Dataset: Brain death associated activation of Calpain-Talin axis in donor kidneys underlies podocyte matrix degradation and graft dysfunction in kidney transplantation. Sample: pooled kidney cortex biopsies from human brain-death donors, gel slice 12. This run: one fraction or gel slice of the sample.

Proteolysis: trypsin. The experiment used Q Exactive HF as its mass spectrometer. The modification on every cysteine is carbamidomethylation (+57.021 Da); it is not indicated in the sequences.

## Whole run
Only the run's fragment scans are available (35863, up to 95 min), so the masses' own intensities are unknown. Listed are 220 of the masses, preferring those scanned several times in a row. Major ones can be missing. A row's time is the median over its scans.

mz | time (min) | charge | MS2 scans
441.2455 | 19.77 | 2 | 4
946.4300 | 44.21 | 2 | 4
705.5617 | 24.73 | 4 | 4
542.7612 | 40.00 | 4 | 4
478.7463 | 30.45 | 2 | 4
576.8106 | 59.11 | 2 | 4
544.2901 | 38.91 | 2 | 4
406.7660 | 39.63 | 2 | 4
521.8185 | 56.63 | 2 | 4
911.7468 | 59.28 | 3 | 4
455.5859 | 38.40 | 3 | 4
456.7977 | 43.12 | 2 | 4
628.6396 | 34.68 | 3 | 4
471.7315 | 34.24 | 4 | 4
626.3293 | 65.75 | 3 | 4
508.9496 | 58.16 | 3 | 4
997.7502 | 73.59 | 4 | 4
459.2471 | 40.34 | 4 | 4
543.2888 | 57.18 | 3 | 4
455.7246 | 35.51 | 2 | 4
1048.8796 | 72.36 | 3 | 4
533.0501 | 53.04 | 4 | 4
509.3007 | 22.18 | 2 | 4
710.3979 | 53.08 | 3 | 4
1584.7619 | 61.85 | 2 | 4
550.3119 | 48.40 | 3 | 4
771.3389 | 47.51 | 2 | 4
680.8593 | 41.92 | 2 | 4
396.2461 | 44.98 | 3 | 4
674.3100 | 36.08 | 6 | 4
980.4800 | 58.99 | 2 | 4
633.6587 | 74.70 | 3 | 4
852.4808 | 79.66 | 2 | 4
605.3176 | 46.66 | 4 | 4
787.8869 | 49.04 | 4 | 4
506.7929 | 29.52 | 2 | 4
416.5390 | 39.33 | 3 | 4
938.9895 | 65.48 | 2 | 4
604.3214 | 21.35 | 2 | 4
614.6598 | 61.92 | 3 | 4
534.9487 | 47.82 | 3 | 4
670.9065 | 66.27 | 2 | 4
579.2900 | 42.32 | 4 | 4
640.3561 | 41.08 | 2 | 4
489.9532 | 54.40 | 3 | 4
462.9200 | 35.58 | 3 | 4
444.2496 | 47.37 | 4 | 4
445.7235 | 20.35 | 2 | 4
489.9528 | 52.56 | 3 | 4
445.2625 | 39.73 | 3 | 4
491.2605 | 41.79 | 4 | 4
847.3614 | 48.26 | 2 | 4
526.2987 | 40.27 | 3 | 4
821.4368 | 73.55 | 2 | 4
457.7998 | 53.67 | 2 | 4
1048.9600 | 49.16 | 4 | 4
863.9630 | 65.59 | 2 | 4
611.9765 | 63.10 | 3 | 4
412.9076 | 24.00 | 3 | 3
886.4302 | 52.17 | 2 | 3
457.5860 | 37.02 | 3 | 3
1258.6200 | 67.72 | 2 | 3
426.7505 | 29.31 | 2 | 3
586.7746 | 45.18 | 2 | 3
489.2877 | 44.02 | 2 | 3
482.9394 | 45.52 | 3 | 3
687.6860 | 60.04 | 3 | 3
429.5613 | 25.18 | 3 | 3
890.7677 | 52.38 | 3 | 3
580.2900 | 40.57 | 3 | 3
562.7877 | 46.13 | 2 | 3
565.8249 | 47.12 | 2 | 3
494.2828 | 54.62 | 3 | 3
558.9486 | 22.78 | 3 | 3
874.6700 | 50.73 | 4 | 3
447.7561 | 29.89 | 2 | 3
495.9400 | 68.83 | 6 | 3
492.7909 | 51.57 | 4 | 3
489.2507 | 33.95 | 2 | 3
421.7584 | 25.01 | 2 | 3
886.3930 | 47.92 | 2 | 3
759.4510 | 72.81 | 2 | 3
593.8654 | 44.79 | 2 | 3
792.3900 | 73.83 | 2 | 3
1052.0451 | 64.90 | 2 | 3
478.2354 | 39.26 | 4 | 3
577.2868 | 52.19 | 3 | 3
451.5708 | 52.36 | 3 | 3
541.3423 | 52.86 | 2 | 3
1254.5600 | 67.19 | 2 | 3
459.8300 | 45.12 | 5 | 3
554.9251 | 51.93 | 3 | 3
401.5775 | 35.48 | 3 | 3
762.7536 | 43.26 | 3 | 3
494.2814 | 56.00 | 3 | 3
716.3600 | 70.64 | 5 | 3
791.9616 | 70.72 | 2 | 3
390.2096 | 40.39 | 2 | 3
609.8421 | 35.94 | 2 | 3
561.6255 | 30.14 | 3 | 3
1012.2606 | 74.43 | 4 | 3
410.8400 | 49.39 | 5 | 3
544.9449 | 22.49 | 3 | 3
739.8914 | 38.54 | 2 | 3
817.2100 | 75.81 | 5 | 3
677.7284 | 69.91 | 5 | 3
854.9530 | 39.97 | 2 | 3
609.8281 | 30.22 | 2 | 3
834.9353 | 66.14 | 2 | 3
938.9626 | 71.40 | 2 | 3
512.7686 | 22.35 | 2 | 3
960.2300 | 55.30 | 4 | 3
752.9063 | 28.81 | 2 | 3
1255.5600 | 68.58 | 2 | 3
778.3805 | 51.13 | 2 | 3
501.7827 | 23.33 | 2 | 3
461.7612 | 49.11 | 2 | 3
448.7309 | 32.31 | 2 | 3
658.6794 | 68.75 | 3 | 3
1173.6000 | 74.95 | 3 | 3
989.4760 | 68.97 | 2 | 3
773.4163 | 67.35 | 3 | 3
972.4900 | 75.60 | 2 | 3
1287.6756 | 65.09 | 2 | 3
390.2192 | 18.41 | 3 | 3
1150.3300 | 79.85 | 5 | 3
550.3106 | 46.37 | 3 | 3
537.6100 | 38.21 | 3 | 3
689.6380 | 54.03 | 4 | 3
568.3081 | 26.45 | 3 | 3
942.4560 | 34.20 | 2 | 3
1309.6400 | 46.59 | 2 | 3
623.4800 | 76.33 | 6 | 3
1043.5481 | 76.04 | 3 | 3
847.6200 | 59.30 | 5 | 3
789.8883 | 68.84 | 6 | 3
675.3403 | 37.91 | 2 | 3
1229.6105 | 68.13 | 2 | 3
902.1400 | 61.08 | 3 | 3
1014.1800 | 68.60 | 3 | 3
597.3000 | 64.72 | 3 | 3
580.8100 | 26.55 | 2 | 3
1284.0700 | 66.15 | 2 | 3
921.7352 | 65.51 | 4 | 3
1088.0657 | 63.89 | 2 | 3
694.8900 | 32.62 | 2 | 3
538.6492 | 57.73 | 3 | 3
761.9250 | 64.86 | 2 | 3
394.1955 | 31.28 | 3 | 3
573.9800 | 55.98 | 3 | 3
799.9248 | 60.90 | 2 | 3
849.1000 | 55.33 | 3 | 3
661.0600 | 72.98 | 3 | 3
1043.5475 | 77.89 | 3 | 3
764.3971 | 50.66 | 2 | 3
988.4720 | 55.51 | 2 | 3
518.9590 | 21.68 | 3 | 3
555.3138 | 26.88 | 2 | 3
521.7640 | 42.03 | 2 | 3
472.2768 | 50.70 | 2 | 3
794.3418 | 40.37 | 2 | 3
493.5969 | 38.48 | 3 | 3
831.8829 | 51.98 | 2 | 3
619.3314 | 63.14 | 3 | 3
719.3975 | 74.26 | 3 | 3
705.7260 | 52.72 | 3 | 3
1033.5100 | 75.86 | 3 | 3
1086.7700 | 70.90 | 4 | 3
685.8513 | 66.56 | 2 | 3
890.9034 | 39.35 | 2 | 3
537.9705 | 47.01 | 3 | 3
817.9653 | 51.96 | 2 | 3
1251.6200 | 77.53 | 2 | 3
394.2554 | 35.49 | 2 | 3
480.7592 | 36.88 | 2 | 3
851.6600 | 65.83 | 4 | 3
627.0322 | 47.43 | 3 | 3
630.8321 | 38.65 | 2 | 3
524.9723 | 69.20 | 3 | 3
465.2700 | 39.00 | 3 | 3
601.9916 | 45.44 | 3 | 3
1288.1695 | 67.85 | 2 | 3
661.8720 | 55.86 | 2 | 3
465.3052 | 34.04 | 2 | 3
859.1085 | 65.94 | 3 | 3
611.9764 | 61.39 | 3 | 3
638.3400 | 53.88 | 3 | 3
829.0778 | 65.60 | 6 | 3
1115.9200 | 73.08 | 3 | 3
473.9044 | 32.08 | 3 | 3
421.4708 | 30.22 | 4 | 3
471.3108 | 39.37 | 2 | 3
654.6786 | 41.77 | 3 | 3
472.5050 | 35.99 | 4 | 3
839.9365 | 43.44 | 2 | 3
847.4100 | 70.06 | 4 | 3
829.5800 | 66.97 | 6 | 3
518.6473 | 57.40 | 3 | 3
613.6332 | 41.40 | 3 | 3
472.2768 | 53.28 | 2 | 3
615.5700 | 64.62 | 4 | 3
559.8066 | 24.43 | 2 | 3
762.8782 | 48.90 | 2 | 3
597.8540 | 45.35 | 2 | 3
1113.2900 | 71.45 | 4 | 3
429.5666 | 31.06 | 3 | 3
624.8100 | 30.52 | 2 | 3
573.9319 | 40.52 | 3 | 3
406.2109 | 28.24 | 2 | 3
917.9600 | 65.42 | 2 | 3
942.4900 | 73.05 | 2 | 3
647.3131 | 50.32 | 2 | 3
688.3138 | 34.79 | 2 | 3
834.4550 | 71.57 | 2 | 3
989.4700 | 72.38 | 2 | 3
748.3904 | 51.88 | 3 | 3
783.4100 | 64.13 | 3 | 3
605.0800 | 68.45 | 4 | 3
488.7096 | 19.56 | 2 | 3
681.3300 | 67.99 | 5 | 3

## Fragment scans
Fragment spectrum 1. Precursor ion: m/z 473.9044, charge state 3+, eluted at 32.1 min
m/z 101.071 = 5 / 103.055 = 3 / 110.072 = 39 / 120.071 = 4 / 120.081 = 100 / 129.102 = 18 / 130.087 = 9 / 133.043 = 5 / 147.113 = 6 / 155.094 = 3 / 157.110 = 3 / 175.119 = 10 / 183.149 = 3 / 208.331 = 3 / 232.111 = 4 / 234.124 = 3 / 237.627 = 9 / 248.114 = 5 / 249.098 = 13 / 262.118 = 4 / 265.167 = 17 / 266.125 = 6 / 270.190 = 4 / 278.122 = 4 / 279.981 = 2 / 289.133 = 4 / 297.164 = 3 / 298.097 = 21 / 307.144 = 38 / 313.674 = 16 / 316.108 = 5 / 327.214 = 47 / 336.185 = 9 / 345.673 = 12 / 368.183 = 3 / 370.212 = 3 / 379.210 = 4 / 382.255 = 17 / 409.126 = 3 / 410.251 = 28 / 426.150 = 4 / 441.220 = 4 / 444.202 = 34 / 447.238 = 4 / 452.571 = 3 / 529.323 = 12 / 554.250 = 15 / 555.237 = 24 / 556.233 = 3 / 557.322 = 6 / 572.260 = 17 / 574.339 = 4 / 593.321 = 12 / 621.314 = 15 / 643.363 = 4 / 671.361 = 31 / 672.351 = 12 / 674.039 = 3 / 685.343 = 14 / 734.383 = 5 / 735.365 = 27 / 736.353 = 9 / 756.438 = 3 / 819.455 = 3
Annotated peaks: 147.113 y1 +K | 307.144 y2 +C | 444.202 y3 +H | 572.260 y4 +Q | 685.343 y5 +I | 270.190 b2 +RL | 327.214 b3 +G | 237.627 b4++ +M[Oxidation] | 621.314 b5 +F | 735.365 b6 +N | 368.183 b6++ | 129.102 y1-H2O | 130.087 y1-NH3 | 289.133 y2-H2O | 554.250 y4-H2O | 555.237 y4-NH3 | 278.122 y4-NH3++ | 410.251 b4-CH4SO | 557.322 b5-CH4SO | 671.361 b6-CH4SO | 593.321 a5 | 452.571 p-CH4SO+++ | 234.124 FN-CO internal | 262.118 FN internal | 266.125 QH internal | 298.097 HC internal | 379.210 IQH internal | 101.071 imm Q | 110.072 imm H | 120.081 imm F | 133.043 imm C(cam)
Match: RLGM[Oxidation]FNIQHCK
Probability correct: 99%
Other contenders: none

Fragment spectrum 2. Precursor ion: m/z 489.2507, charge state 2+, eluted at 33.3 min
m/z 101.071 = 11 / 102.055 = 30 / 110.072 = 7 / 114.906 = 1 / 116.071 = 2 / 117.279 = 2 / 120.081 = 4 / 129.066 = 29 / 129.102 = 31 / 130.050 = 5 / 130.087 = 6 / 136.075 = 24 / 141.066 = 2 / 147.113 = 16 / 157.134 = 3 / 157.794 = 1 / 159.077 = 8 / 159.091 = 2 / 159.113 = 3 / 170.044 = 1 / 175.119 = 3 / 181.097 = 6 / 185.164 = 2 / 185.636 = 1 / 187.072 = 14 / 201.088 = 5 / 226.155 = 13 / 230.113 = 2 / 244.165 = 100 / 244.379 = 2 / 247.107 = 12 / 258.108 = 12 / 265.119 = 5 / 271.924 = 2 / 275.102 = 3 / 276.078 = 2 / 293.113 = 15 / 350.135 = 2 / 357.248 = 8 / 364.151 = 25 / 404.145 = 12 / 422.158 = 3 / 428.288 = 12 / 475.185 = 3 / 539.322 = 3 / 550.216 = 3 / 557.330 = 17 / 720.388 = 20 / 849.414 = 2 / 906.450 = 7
Annotated peaks: 147.113 y1 +K | 244.165 y2 +P | 357.248 y3 +L | 428.288 y4 +A | 557.330 y5 +E | 720.388 y6 +Y | 906.450 y8 +GE | 129.066 b2 +AG | 258.108 b3 +E | 550.216 b5 +YE | 129.102 y1-H2O | 130.087 y1-NH3 | 226.155 y2-H2O | 539.322 y5-H2O | 101.071 a2 | 230.113 a3 | 159.077 GE-CO internal | 187.072 GE internal | 201.088 EA internal | 265.119 EY-CO internal | 275.102 EY-H2O internal | 293.113 EY internal | 350.135 GEY internal | 364.151 YEA internal | 404.145 EYE-H2O internal | 422.158 EYE internal | 102.055 imm E | 136.075 imm Y
Match: AGEYEALPK
Probability correct: 99%
Other contenders: none

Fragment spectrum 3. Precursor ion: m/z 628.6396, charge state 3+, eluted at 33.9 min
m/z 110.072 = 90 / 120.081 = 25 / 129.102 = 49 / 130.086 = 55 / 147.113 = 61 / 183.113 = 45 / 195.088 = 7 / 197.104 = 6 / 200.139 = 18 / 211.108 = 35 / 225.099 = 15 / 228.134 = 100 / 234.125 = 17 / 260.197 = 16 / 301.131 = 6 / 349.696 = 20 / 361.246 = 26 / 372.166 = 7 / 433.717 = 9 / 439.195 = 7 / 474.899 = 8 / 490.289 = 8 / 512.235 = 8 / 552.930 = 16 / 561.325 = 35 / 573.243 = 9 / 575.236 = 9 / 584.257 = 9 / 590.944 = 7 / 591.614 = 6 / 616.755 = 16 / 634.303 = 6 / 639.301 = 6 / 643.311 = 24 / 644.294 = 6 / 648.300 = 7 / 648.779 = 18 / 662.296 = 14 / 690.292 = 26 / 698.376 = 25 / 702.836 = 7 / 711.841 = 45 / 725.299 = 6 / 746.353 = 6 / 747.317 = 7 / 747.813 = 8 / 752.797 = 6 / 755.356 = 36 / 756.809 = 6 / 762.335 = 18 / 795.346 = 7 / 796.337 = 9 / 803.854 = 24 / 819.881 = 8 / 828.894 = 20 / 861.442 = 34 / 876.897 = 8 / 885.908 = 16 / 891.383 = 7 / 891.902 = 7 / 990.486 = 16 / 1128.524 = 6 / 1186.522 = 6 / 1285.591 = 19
Annotated peaks: 147.113 y1 +K | 260.197 y2 +I | 361.246 y3 +T | 490.289 y4 +E | 561.325 y5 +A | 698.376 y6 +H | 349.696 y6++ | 861.442 y7 +Y | 990.486 y8 +E | 643.311 y11++ +GTH | 711.841 y12++ +H | 755.356 y13++ +S | 828.894 y14++ +F | 552.930 y14+++ | 885.908 y15++ +N | 590.944 y15+++ | 228.134 b2 +LN | 512.235 b9++ | 1186.522 b10 +Y | 662.296 b11++ +H | 762.335 b13++ +AE | 129.102 y1-H2O | 130.086 y1-NH3 | 634.303 y11-H2O++ | 702.836 y12-H2O++ | 746.353 y13-H2O++ | 819.881 y14-H2O++ | 876.897 y15-H2O++ | 211.108 b2-NH3 | 439.195 b8-NH3++ | 803.854 b14-H2O++ | 200.139 a2 | 195.088 HG internal | 197.104 SH-CO internal | 225.099 SH internal | 301.131 YH internal | 372.166 FSH internal | 110.072 imm H | 120.081 imm F
Match: LNFSHGTHEYHAETIK
Probability correct: 99%
Other contenders: none

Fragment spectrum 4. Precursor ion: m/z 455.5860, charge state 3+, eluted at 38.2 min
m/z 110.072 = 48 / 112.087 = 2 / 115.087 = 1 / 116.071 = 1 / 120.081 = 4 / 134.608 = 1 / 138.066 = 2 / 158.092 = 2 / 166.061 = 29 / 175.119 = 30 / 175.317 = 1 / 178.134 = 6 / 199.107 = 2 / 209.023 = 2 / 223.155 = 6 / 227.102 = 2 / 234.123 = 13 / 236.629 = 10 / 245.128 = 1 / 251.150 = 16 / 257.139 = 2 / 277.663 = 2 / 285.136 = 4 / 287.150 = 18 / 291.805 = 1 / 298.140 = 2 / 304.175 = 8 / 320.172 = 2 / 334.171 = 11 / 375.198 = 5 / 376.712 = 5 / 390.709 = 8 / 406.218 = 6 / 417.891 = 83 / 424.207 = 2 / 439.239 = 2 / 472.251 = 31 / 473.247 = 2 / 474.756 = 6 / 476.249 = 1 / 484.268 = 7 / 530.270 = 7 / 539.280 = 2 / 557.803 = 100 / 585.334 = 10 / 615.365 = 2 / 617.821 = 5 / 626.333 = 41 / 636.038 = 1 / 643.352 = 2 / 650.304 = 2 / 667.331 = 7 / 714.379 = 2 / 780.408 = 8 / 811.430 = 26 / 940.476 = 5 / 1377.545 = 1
Annotated peaks: 175.119 y1 +R | 375.198 y3 +AE | 472.251 y4 +P | 236.629 y4++ | 585.334 y5 +L | 714.379 y6 +E | 811.430 y7 +P | 406.218 y7++ | 484.268 y8++ +R | 557.803 y9++ +F | 626.333 y10++ +H | 417.891 y10+++ | 251.150 b2 +IH | 277.663 b4++ +FR | 780.408 b6 +PE | 390.709 b6++ | 158.092 y1-NH3 | 617.821 y10-NH3++ | 223.155 a2 | 199.107 PE-CO internal | 227.102 PE internal | 257.139 HF-CO internal | 285.136 HF internal | 298.140 PAE internal | 304.175 FR internal | 530.270 FRPE internal | 110.072 imm H | 112.087 imm R-NH3 | 120.081 imm F
Match: IHFRPELPAER
Probability correct: 99%
Other contenders: none

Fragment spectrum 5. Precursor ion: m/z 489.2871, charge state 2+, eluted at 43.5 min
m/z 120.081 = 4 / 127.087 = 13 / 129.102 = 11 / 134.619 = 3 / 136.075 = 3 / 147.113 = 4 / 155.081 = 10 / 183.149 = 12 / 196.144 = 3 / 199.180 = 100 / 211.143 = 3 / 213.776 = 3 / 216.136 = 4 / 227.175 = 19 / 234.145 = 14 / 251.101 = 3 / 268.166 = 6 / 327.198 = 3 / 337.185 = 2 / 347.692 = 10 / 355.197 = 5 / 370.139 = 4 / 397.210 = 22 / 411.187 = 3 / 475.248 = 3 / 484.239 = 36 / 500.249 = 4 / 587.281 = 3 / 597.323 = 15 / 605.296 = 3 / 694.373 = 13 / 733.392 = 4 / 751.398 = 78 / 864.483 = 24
Annotated peaks: 147.113 y1 +K | 234.145 y2 +S | 397.210 y3 +Y | 484.239 y4 +S | 597.323 y5 +L | 694.373 y6 +P | 347.692 y6++ | 751.398 y7 +G | 864.483 y8 +L | 227.175 b2 +IL | 129.102 y1-H2O | 216.136 y2-H2O | 733.392 y7-H2O | 199.180 a2 | 127.087 GP-CO internal | 155.081 GP internal | 183.149 PL-CO internal | 211.143 PL internal | 251.101 SY internal | 268.166 LGP internal | 355.197 GPLS internal | 136.075 imm Y
Match: ILGPLSYSK
Probability correct: 99%
Other contenders: none

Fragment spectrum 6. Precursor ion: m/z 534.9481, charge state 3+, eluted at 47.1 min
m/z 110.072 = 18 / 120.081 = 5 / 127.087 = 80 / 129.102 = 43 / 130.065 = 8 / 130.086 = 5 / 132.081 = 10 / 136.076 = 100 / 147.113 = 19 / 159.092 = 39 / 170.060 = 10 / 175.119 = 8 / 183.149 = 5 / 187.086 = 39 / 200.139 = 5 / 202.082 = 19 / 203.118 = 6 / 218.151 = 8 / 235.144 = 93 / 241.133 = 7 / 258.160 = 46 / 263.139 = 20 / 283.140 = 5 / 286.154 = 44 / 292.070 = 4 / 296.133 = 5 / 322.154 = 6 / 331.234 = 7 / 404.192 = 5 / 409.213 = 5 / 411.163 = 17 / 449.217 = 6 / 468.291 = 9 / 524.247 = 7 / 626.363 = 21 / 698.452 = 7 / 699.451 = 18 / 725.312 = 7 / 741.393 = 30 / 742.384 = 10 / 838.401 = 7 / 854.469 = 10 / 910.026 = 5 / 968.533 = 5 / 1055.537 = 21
Annotated peaks: 147.113 y1 +K | 218.151 y2 +A | 331.234 y3 +I | 468.291 y4 +H | 626.363 y6 +GT | 741.393 y7 +D | 854.469 y8 +I | 968.533 y9 +N | 1055.537 y10 +S | 286.154 b2 +VW | 449.217 b3 +Y | 129.102 y1-H2O | 130.086 y1-NH3 | 200.139 y2-H2O | 258.160 a2 | 202.082 SN internal | 235.144 YV-CO internal | 263.139 YV internal | 296.133 GTH internal | 411.163 DGTH internal | 110.072 imm H | 136.076 imm Y | 159.092 imm W
Match: VWYVSNIDGTHIAK
Probability correct: 99%
Other contenders: none

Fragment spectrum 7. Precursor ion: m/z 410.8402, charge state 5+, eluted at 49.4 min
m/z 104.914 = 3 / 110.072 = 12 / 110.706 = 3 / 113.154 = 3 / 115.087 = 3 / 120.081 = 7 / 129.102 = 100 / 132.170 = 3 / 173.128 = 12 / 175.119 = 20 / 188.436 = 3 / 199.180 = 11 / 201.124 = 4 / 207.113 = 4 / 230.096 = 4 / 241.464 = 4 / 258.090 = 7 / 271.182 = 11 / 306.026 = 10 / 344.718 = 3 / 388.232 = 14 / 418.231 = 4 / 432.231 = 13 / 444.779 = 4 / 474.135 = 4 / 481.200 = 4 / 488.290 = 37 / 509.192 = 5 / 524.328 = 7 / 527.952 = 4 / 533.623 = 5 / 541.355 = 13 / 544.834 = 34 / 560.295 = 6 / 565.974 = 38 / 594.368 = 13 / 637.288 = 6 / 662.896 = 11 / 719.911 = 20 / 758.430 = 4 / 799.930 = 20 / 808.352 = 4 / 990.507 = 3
Annotated peaks: 175.119 y1 +R | 541.355 y4 +PIR | 271.182 y4++ | 344.718 y5++ +F | 388.232 y6++ +S | 444.779 y7++ +L | 488.290 y8++ +S | 544.834 y9++ +L | 594.368 y10++ +V | 662.896 y11++ +H | 719.911 y12++ +N | 799.930 y13++ +C | 533.623 y13+++ | 565.974 y14+++ +P | 432.231 b7++ | 524.328 y4-NH3 | 758.430 y6-NH3 | 199.180 a2 | 173.128 LS-CO internal | 201.124 LS internal | 230.096 PC-CO internal | 258.090 PC internal | 509.192 PCNH internal | 110.072 imm H | 120.081 imm F
Match: IIKPCNHVLSLSFPIRR
Probability correct: 99%
Other contenders: none

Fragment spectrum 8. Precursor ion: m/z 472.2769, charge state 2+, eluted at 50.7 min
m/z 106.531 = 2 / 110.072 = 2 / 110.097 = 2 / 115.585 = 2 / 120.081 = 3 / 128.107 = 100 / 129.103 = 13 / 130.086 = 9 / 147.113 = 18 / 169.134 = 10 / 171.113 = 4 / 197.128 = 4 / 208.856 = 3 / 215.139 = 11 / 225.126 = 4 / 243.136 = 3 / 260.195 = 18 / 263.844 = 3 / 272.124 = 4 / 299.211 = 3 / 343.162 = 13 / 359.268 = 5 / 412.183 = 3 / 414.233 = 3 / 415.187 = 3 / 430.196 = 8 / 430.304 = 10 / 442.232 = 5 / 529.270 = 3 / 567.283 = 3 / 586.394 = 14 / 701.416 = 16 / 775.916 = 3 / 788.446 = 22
Annotated peaks: 147.113 y1 +K | 260.195 y2 +L | 701.416 y6 | 243.136 b2 +IE | 442.232 b4 +AQ | 129.103 y1-H2O | 130.086 y1-NH3 | 225.126 b2-H2O | 215.139 a2 | 414.233 a4
Match: IEAQELLK
Probability correct: 80%
Other contenders: none

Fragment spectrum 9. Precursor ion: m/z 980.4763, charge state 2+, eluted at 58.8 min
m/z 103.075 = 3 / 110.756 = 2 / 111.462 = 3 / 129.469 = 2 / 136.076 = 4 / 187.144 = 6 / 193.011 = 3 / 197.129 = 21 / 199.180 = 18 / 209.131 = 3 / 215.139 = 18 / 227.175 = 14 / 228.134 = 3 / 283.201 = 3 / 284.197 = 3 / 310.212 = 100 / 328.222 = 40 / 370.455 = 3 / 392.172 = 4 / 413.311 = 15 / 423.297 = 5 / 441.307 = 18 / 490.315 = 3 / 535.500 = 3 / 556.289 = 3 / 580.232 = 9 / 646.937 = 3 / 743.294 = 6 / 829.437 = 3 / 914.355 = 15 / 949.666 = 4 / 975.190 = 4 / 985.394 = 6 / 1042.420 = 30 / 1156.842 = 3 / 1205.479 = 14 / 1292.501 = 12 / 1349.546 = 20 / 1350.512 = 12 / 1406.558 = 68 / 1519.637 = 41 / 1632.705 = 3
Annotated peaks: 392.172 y3 +CGR | 580.232 y5 +GM | 743.294 y6 +Y | 914.355 y8 +GN | 985.394 y9 +A | 1042.420 y10 +G | 1205.479 y11 +Y | 1292.501 y12 +S | 1349.546 y13 +G | 1406.558 y14 +G | 1519.637 y15 +I | 1632.705 y16 +I | 215.139 b2 +IT | 328.222 b3 +L | 441.307 b4 +I | 197.129 b2-H2O | 310.212 b3-H2O | 423.297 b4-H2O | 187.144 a2 | 413.311 a4 | 199.180 LI-CO internal | 227.175 LI internal | 228.134 IGG internal | 284.197 IIG internal | 136.076 imm Y
Match: ITLIIGGSYGAGNYGMCGR
Probability correct: 99%
Other contenders: none

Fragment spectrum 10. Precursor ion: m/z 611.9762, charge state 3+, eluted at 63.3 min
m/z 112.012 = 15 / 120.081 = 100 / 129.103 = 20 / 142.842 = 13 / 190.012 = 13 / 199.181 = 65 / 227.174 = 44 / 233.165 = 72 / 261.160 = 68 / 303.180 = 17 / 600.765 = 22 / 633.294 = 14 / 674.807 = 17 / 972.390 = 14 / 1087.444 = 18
Annotated peaks: 303.180 y2 +QR | 633.294 y5 +TDN | 1087.444 y9 | 600.765 y10++ +I | 227.174 b2 +IL | 199.181 a2 | 233.165 LF-CO internal | 261.160 LF internal | 120.081 imm F
Match: ILFIFIDSDHTDNQR
Probability correct: 90%
Other contenders: none

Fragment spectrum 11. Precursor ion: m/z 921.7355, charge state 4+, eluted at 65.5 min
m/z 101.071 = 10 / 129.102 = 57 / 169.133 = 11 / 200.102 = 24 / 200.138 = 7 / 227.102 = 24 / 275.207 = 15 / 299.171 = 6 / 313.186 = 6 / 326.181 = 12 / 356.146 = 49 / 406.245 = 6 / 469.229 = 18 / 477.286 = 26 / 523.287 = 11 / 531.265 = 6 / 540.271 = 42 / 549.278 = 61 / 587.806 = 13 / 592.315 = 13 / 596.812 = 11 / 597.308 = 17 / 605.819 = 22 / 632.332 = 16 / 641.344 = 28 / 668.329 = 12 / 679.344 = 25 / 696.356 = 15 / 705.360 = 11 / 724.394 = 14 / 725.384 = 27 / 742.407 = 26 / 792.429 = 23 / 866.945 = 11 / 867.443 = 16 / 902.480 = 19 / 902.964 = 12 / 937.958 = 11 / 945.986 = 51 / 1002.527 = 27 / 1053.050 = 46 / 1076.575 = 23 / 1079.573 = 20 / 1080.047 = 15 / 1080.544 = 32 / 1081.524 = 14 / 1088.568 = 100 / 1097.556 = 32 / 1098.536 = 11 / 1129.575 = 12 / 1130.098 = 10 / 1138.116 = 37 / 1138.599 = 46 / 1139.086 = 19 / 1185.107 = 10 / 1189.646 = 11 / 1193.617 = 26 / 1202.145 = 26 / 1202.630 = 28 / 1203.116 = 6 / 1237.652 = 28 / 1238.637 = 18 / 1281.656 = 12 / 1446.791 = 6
Annotated peaks: 275.207 y2 +KK | 406.245 y3 +M | 477.286 y4 +A | 592.315 y5 +D | 679.344 y6 +S | 792.429 y7 +I | 1076.575 y10 +GNI | 1189.646 y11 +I | 1446.791 y13 +KE | 866.945 y16++ +NGD | 902.480 y17++ +A | 945.986 y18++ +S | 1002.527 y19++ +I | 1053.050 y20++ +T | 1088.568 y21++ +A | 1138.116 y22++ +V | 1202.145 y23++ +Q | 1237.652 y24++ +A | 742.407 b7 | 1097.556 b10 +PEE | 549.278 b10++ | 605.819 b11++ +I | 1281.656 b12 +A | 641.344 b12++ | 705.360 b13++ +Q | 129.102 y1-H2O | 1079.573 y21-H2O++ | 1080.047 y21-NH3++ | 1129.575 y22-NH3++ | 326.181 b3-H2O | 523.287 b5-NH3 | 724.394 b7-H2O | 725.384 b7-NH3 | 540.271 b10-H2O++ | 1193.617 b11-NH3 | 596.812 b11-H2O++ | 597.308 b11-NH3++ | 632.332 b12-H2O++ | 696.356 b13-H2O++ | 101.071 a1 | 200.102 AQ internal | 227.102 PE internal | 299.171 AQV internal | 313.186 SKP internal | 356.146 PEE internal | 469.229 PEEI internal | 668.329 PEEIAQ internal | 867.443 y16++ isotope | 1080.544 y21-NH3++ isotope
Match: QSKPVTTPEEIAQVATISANGDKEIGNIISDAMKK
Probability correct: 99%
Other contenders: none

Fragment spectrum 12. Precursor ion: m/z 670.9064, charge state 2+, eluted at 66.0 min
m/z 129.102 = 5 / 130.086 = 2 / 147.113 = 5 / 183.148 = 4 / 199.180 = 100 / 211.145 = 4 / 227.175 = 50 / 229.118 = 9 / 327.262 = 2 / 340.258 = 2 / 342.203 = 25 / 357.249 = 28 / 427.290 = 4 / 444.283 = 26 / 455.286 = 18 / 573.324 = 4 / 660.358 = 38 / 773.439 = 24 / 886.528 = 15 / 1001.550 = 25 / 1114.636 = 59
Annotated peaks: 147.113 y1 +K | 357.249 y3 +PI | 444.283 y4 +S | 573.324 y5 +E | 660.358 y6 +S | 773.439 y7 +I | 886.528 y8 +L | 1001.550 y9 +D | 1114.636 y10 +L | 227.175 b2 +II | 340.258 b3 +L | 455.286 b4 +D | 129.102 y1-H2O | 130.086 y1-NH3 | 199.180 a2 | 427.290 a4 | 183.148 PI-CO internal | 211.145 PI internal | 229.118 LD internal | 342.203 ILD internal
Match: IILDLISESPIK
Probability correct: 99%
Other contenders: none

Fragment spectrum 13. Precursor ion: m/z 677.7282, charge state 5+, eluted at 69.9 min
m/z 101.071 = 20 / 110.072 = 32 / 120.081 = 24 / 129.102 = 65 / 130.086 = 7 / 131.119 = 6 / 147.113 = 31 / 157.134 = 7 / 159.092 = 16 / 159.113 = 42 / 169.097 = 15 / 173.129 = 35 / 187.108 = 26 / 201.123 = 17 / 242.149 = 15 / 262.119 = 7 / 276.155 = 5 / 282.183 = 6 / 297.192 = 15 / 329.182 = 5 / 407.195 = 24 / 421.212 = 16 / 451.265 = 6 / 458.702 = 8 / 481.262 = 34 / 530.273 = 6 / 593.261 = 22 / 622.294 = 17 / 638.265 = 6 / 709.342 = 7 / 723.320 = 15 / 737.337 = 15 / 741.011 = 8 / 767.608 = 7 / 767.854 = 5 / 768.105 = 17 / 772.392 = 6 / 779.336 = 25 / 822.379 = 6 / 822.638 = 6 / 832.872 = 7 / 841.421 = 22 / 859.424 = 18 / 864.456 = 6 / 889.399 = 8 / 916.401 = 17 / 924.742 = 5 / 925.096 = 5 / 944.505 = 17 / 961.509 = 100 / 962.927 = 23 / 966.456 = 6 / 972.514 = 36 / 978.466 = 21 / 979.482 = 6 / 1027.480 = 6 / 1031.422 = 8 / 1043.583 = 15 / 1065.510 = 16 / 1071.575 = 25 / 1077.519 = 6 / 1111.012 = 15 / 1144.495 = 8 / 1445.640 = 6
Annotated peaks: 147.113 y1 +K | 276.155 y2 +E | 407.195 y3 +M | 593.261 y5 +AD | 779.336 y6 +W | 916.401 y7 +H | 458.702 y7++ | 1031.422 y8 +D | 1144.495 y9 +L | 622.294 y10++ +V | 1445.640 y12 +SD | 723.320 y12++ | 889.399 y15++ +NFA | 962.927 y16++ +F | 1111.012 y19++ +PAK | 741.011 y19+++ | 187.108 b2 +VS | 1065.510 b9 | 129.102 y1-H2O | 130.086 y1-NH3 | 169.097 b2-H2O | 282.183 b3-H2O | 159.113 a2 | 173.129 SL-CO internal | 201.123 SL internal | 242.149 LQ internal | 262.119 FN internal | 297.192 PAK internal | 329.182 SLQ internal | 101.071 imm Q | 110.072 imm H | 120.081 imm F | 159.092 imm W
Match: VSLQWGHQEVPAKFNFASDVLDHWADMEK
Probability correct: 99%
Other contenders: none

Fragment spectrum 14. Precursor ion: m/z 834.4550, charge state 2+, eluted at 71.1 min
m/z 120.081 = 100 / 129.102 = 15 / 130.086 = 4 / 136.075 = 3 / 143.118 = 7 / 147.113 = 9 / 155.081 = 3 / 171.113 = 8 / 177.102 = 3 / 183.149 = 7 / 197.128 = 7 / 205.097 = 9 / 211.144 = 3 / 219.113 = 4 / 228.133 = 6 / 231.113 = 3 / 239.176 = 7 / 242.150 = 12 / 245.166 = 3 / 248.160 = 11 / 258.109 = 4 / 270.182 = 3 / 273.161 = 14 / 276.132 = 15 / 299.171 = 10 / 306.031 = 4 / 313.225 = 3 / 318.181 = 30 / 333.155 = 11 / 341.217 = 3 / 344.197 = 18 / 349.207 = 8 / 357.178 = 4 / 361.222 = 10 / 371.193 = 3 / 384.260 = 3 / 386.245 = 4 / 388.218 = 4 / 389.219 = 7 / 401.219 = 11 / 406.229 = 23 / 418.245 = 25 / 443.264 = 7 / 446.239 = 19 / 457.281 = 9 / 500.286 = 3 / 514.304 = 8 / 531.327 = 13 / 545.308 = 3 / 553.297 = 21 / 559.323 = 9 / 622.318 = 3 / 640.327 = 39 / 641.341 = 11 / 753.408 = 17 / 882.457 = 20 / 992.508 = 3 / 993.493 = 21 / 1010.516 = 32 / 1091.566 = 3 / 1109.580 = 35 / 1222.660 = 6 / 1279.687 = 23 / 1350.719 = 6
Annotated peaks: 147.113 y1 +K | 248.160 y2 +T | 349.207 y3 +T | 406.229 y4 +G | 553.297 y5 +F | 640.327 y6 +S | 753.408 y7 +I | 882.457 y8 +E | 1010.516 y9 +Q | 1109.580 y10 +V | 1222.660 y11 +L | 1279.687 y12 +G | 1350.719 y13 +A | 171.113 b2 +LG | 318.181 b3 +F | 389.219 b4 +A | 446.239 b5 +G | 559.323 b6 +L | 129.102 y1-H2O | 130.086 y1-NH3 | 388.218 y4-H2O | 622.318 y6-H2O | 992.508 y9-H2O | 993.493 y9-NH3 | 1091.566 y10-H2O | 143.118 a2 | 361.222 a4 | 418.245 a5 | 531.327 a6 | 177.102 GF-CO internal | 205.097 GF internal | 219.113 FA internal | 228.133 VQ internal | 242.150 AGL internal | 258.109 QE internal | 270.182 GLV internal | 276.132 GFA internal | 333.155 GFAG internal | 341.217 LVQ internal | 357.178 VQE internal | 371.193 QEI internal | 120.081 imm F
Match: LGFAGLVQEISFGTTK
Probability correct: 99%
Other contenders: none

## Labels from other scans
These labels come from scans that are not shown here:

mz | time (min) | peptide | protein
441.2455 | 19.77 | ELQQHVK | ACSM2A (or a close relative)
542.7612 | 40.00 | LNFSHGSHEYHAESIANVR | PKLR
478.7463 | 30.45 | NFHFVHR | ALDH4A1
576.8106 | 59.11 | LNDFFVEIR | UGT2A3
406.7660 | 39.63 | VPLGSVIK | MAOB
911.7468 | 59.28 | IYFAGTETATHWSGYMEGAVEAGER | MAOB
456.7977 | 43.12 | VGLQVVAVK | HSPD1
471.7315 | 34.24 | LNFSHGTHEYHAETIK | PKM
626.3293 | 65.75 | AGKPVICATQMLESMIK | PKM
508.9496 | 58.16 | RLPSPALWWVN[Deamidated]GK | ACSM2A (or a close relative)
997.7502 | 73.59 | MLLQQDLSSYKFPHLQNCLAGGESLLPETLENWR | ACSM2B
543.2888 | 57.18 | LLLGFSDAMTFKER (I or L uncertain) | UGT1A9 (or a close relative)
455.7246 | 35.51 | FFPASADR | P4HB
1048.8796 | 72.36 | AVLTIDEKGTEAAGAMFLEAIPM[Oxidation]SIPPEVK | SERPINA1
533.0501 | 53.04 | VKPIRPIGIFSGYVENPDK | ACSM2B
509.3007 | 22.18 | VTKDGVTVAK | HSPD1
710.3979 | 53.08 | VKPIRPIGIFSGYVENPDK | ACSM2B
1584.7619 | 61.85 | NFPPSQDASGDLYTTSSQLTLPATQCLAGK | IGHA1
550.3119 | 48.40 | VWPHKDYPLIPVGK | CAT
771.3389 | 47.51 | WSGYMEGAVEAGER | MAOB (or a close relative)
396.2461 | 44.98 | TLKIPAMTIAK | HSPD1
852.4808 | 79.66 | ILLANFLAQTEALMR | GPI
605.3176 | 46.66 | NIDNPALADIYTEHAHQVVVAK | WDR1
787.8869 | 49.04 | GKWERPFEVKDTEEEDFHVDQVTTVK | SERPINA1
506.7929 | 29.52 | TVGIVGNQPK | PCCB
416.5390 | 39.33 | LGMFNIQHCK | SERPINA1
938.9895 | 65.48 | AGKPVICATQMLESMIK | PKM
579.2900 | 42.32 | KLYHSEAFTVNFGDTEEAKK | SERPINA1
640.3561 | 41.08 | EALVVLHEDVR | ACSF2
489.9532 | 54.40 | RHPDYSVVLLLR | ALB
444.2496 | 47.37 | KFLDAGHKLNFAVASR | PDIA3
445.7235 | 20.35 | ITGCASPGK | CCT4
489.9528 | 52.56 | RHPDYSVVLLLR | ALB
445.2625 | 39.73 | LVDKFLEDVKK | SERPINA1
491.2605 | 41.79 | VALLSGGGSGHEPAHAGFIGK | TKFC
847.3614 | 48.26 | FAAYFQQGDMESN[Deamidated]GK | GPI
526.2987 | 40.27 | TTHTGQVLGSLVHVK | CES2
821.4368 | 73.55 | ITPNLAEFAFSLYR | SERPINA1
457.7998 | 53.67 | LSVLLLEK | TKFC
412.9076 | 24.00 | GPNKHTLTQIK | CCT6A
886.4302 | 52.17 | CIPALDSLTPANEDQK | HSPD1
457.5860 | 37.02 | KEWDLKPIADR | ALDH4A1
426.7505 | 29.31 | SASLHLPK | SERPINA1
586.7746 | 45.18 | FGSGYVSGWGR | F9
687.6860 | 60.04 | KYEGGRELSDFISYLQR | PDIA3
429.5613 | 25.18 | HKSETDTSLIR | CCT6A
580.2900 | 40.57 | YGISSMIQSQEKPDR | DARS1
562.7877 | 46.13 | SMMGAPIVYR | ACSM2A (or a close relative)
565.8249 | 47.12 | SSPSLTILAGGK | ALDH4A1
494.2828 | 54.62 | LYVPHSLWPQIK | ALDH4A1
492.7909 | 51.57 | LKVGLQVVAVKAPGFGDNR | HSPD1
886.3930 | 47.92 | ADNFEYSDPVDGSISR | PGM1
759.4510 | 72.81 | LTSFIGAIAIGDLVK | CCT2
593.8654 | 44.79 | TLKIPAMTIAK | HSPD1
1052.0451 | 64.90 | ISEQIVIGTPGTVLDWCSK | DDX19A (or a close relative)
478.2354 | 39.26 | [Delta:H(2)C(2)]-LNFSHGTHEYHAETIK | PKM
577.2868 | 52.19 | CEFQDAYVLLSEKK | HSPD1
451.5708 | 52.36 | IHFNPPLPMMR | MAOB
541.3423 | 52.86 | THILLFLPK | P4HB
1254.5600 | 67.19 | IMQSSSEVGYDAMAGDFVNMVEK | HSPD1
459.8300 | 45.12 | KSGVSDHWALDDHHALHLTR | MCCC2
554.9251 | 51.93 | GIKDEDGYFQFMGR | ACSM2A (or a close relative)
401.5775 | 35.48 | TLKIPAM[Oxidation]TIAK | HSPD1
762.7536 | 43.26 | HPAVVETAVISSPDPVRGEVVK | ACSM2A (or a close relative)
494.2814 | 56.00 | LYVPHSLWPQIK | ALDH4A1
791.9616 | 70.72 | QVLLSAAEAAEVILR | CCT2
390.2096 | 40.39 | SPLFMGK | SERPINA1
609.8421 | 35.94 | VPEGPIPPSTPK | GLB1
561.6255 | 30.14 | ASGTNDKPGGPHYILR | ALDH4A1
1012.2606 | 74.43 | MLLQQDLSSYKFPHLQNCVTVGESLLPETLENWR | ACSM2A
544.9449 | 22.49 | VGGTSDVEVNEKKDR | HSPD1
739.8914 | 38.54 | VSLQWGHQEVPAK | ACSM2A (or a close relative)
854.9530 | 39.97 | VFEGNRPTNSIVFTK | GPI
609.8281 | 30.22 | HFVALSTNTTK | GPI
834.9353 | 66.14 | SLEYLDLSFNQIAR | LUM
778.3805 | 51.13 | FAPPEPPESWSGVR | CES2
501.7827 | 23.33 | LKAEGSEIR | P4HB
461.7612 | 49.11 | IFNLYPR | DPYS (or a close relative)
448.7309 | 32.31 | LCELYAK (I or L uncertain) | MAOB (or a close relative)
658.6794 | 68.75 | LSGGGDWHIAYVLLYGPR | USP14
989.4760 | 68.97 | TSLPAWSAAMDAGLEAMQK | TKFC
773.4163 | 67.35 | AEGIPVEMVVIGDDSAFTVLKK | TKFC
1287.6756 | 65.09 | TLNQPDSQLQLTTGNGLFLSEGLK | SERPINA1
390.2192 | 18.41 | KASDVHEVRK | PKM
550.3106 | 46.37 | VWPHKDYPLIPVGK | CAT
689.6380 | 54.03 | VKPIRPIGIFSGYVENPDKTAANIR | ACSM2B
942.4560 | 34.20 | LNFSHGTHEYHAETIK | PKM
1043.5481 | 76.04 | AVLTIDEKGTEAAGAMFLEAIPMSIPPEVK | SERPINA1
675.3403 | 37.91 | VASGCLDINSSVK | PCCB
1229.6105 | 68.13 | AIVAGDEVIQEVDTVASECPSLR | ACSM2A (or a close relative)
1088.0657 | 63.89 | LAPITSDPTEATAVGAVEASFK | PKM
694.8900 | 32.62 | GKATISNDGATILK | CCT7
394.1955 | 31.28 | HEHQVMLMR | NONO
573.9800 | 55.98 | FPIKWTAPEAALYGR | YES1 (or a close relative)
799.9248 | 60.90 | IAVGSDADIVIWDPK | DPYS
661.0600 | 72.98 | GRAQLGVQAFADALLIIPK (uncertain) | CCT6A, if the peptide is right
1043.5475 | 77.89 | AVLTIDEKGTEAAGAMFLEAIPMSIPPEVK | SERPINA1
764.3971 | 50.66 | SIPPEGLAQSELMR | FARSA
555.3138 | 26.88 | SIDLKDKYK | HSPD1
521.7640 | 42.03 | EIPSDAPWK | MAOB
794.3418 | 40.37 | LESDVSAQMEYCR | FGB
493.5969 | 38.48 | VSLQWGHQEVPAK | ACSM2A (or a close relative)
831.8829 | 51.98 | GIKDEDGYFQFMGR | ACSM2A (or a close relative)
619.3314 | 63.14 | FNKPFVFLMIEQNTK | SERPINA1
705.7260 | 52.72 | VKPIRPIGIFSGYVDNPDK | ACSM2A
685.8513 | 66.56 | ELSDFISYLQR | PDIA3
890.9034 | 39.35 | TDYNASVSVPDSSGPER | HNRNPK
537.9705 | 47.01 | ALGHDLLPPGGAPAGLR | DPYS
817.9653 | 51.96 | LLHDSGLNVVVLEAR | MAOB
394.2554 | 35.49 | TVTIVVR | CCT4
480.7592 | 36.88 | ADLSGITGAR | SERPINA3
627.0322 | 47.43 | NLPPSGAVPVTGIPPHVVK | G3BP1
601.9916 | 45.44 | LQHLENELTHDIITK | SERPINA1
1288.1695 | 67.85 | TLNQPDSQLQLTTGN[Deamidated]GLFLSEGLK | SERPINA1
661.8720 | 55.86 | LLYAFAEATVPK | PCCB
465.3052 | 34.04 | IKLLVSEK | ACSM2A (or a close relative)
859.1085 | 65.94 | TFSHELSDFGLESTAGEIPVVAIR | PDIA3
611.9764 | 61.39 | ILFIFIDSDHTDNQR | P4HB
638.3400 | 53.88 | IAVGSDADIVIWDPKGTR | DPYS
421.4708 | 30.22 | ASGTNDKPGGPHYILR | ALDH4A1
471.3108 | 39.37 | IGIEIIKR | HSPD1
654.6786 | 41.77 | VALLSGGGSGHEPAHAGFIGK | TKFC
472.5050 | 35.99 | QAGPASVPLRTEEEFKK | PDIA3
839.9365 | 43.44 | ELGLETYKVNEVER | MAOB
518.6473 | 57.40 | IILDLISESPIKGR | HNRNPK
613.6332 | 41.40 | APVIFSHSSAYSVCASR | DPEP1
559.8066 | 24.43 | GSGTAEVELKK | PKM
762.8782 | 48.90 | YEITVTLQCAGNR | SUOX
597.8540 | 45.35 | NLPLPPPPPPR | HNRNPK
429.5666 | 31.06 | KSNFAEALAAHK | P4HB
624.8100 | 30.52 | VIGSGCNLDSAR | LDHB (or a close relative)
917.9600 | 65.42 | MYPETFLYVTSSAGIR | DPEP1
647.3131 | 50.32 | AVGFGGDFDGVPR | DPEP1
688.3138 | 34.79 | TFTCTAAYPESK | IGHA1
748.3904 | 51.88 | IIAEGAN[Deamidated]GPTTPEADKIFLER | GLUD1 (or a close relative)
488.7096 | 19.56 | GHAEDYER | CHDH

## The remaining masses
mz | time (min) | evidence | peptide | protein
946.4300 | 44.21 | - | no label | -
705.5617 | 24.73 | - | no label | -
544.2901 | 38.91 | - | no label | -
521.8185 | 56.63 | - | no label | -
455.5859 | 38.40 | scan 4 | IHFRPELPAER | MAOA
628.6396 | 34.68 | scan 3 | LNFSHGTHEYHAETIK | PKM
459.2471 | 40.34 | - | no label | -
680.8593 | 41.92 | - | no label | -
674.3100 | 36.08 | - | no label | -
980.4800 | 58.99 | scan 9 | ITLIIGGSYGAGNYGMCGR | MCCC2
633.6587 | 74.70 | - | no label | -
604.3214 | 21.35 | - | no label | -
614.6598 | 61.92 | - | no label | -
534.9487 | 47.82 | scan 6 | VWYVSNIDGTHIAK | GPI
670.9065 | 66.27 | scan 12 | IILDLISESPIK | HNRNPK
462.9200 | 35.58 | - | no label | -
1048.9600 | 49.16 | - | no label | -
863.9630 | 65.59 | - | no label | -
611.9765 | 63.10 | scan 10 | ILFIFIDSDHTDNQR | P4HB
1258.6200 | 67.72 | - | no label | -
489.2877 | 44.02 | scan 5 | ILGPLSYSK | LUM
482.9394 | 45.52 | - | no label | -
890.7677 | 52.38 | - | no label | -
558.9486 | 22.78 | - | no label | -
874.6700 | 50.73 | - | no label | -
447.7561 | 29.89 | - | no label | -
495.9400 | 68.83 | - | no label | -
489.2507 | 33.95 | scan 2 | AGEYEALPK | FTCD
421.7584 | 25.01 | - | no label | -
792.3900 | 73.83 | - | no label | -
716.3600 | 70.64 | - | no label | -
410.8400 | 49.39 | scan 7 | IIKPCNHVLSLSFPIRR | GLUD1 (or a close relative)
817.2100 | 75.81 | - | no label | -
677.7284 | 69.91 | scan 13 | VSLQWGHQEVPAKFNFASDVLDHWADMEK | ACSM2A (or a close relative)
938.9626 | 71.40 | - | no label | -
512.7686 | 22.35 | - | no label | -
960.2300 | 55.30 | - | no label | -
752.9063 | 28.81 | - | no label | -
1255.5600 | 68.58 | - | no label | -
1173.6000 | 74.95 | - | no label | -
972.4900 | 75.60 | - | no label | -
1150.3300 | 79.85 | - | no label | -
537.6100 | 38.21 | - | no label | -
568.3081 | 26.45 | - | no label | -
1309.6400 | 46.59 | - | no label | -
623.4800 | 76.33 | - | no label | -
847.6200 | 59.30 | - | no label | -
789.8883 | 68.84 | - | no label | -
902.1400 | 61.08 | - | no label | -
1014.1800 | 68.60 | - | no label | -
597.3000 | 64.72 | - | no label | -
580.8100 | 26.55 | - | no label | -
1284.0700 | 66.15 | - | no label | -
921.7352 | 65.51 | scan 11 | QSKPVTTPEEIAQVATISANGDKEIGNIISDAMKK | HSPD1
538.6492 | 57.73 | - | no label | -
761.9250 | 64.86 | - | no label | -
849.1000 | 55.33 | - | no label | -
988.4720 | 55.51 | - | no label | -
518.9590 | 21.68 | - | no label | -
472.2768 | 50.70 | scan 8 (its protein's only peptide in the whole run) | IEAQELLK (uncertain) | FER, if the peptide is right (rests on one peptide)
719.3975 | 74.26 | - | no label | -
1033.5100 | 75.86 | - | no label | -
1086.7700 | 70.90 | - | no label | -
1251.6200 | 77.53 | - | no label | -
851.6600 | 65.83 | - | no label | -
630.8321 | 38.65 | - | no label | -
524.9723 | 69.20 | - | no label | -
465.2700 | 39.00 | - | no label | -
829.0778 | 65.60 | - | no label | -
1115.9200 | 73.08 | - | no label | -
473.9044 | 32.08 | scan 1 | RLGM[Oxidation]FNIQHCK | SERPINA1
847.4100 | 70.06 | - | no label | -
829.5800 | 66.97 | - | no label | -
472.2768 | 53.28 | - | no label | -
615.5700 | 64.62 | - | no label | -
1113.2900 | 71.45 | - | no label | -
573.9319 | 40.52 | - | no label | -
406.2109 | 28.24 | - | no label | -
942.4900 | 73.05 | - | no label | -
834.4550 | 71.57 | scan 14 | LGFAGLVQEISFGTTK | CCT5
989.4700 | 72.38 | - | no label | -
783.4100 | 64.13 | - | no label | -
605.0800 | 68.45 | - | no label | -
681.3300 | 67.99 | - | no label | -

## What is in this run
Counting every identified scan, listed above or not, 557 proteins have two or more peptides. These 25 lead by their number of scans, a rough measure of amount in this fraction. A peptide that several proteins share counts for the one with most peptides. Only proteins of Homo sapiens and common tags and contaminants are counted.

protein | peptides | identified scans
60 kDa heat shock protein, mitochondrial (HSPD1, P10809) | 75 | 394
Pyruvate kinase PKM (PKM, P14618) | 67 | 228
Alpha-1-antitrypsin (SERPINA1, P01009) | 50 | 214
Glucose-6-phosphate isomerase (GPI, P06744) | 45 | 140
Acyl-coenzyme A synthetase ACSM2A, mitochondrial (ACSM2A, Q08AH3) | 48 | 137
Delta-1-pyrroline-5-carboxylate dehydrogenase, mitochondrial (ALDH4A1, P30038) | 37 | 134
Protein disulfide-isomerase A3 (PDIA3, P30101) | 52 | 117
Amine oxidase [flavin-containing] B (MAOB, P27338) | 42 | 108
Protein disulfide-isomerase (P4HB, P07237) | 51 | 100
Triokinase/FMN cyclase (TKFC, Q3LXA3) | 43 | 99
Glutamate dehydrogenase 1, mitochondrial (GLUD1, P00367) | 45 | 90
Methylcrotonoyl-CoA carboxylase beta chain, mitochondrial (MCCC2, Q9HCC0) | 43 | 84
Catalase (CAT, P04040) | 45 | 75
T-complex protein 1 subunit theta (CCT8, P50990) | 47 | 73
Medium-chain acyl-CoA ligase ACSF2, mitochondrial (ACSF2, Q96CM8) | 33 | 73
Amine oxidase [flavin-containing] A (MAOA, P21397) | 27 | 73
Dihydropyrimidinase (DPYS, Q14117) | 38 | 72
T-complex protein 1 subunit beta (CCT2, P78371) | 41 | 70
Non-POU domain-containing octamer-binding protein (NONO, Q15233) | 43 | 69
Propionyl-CoA carboxylase beta chain, mitochondrial (PCCB, P05166) | 35 | 67
Phosphoglucomutase-1 (PGM1, P36871) | 42 | 64
Fibrinogen beta chain (FGB, P02675) | 37 | 64
WD repeat-containing protein 1 (WDR1, O75083) | 39 | 63
Alpha-1-antichymotrypsin (SERPINA3, P01011) | 28 | 58
T-complex protein 1 subunit zeta (CCT6A, P40227) | 33 | 57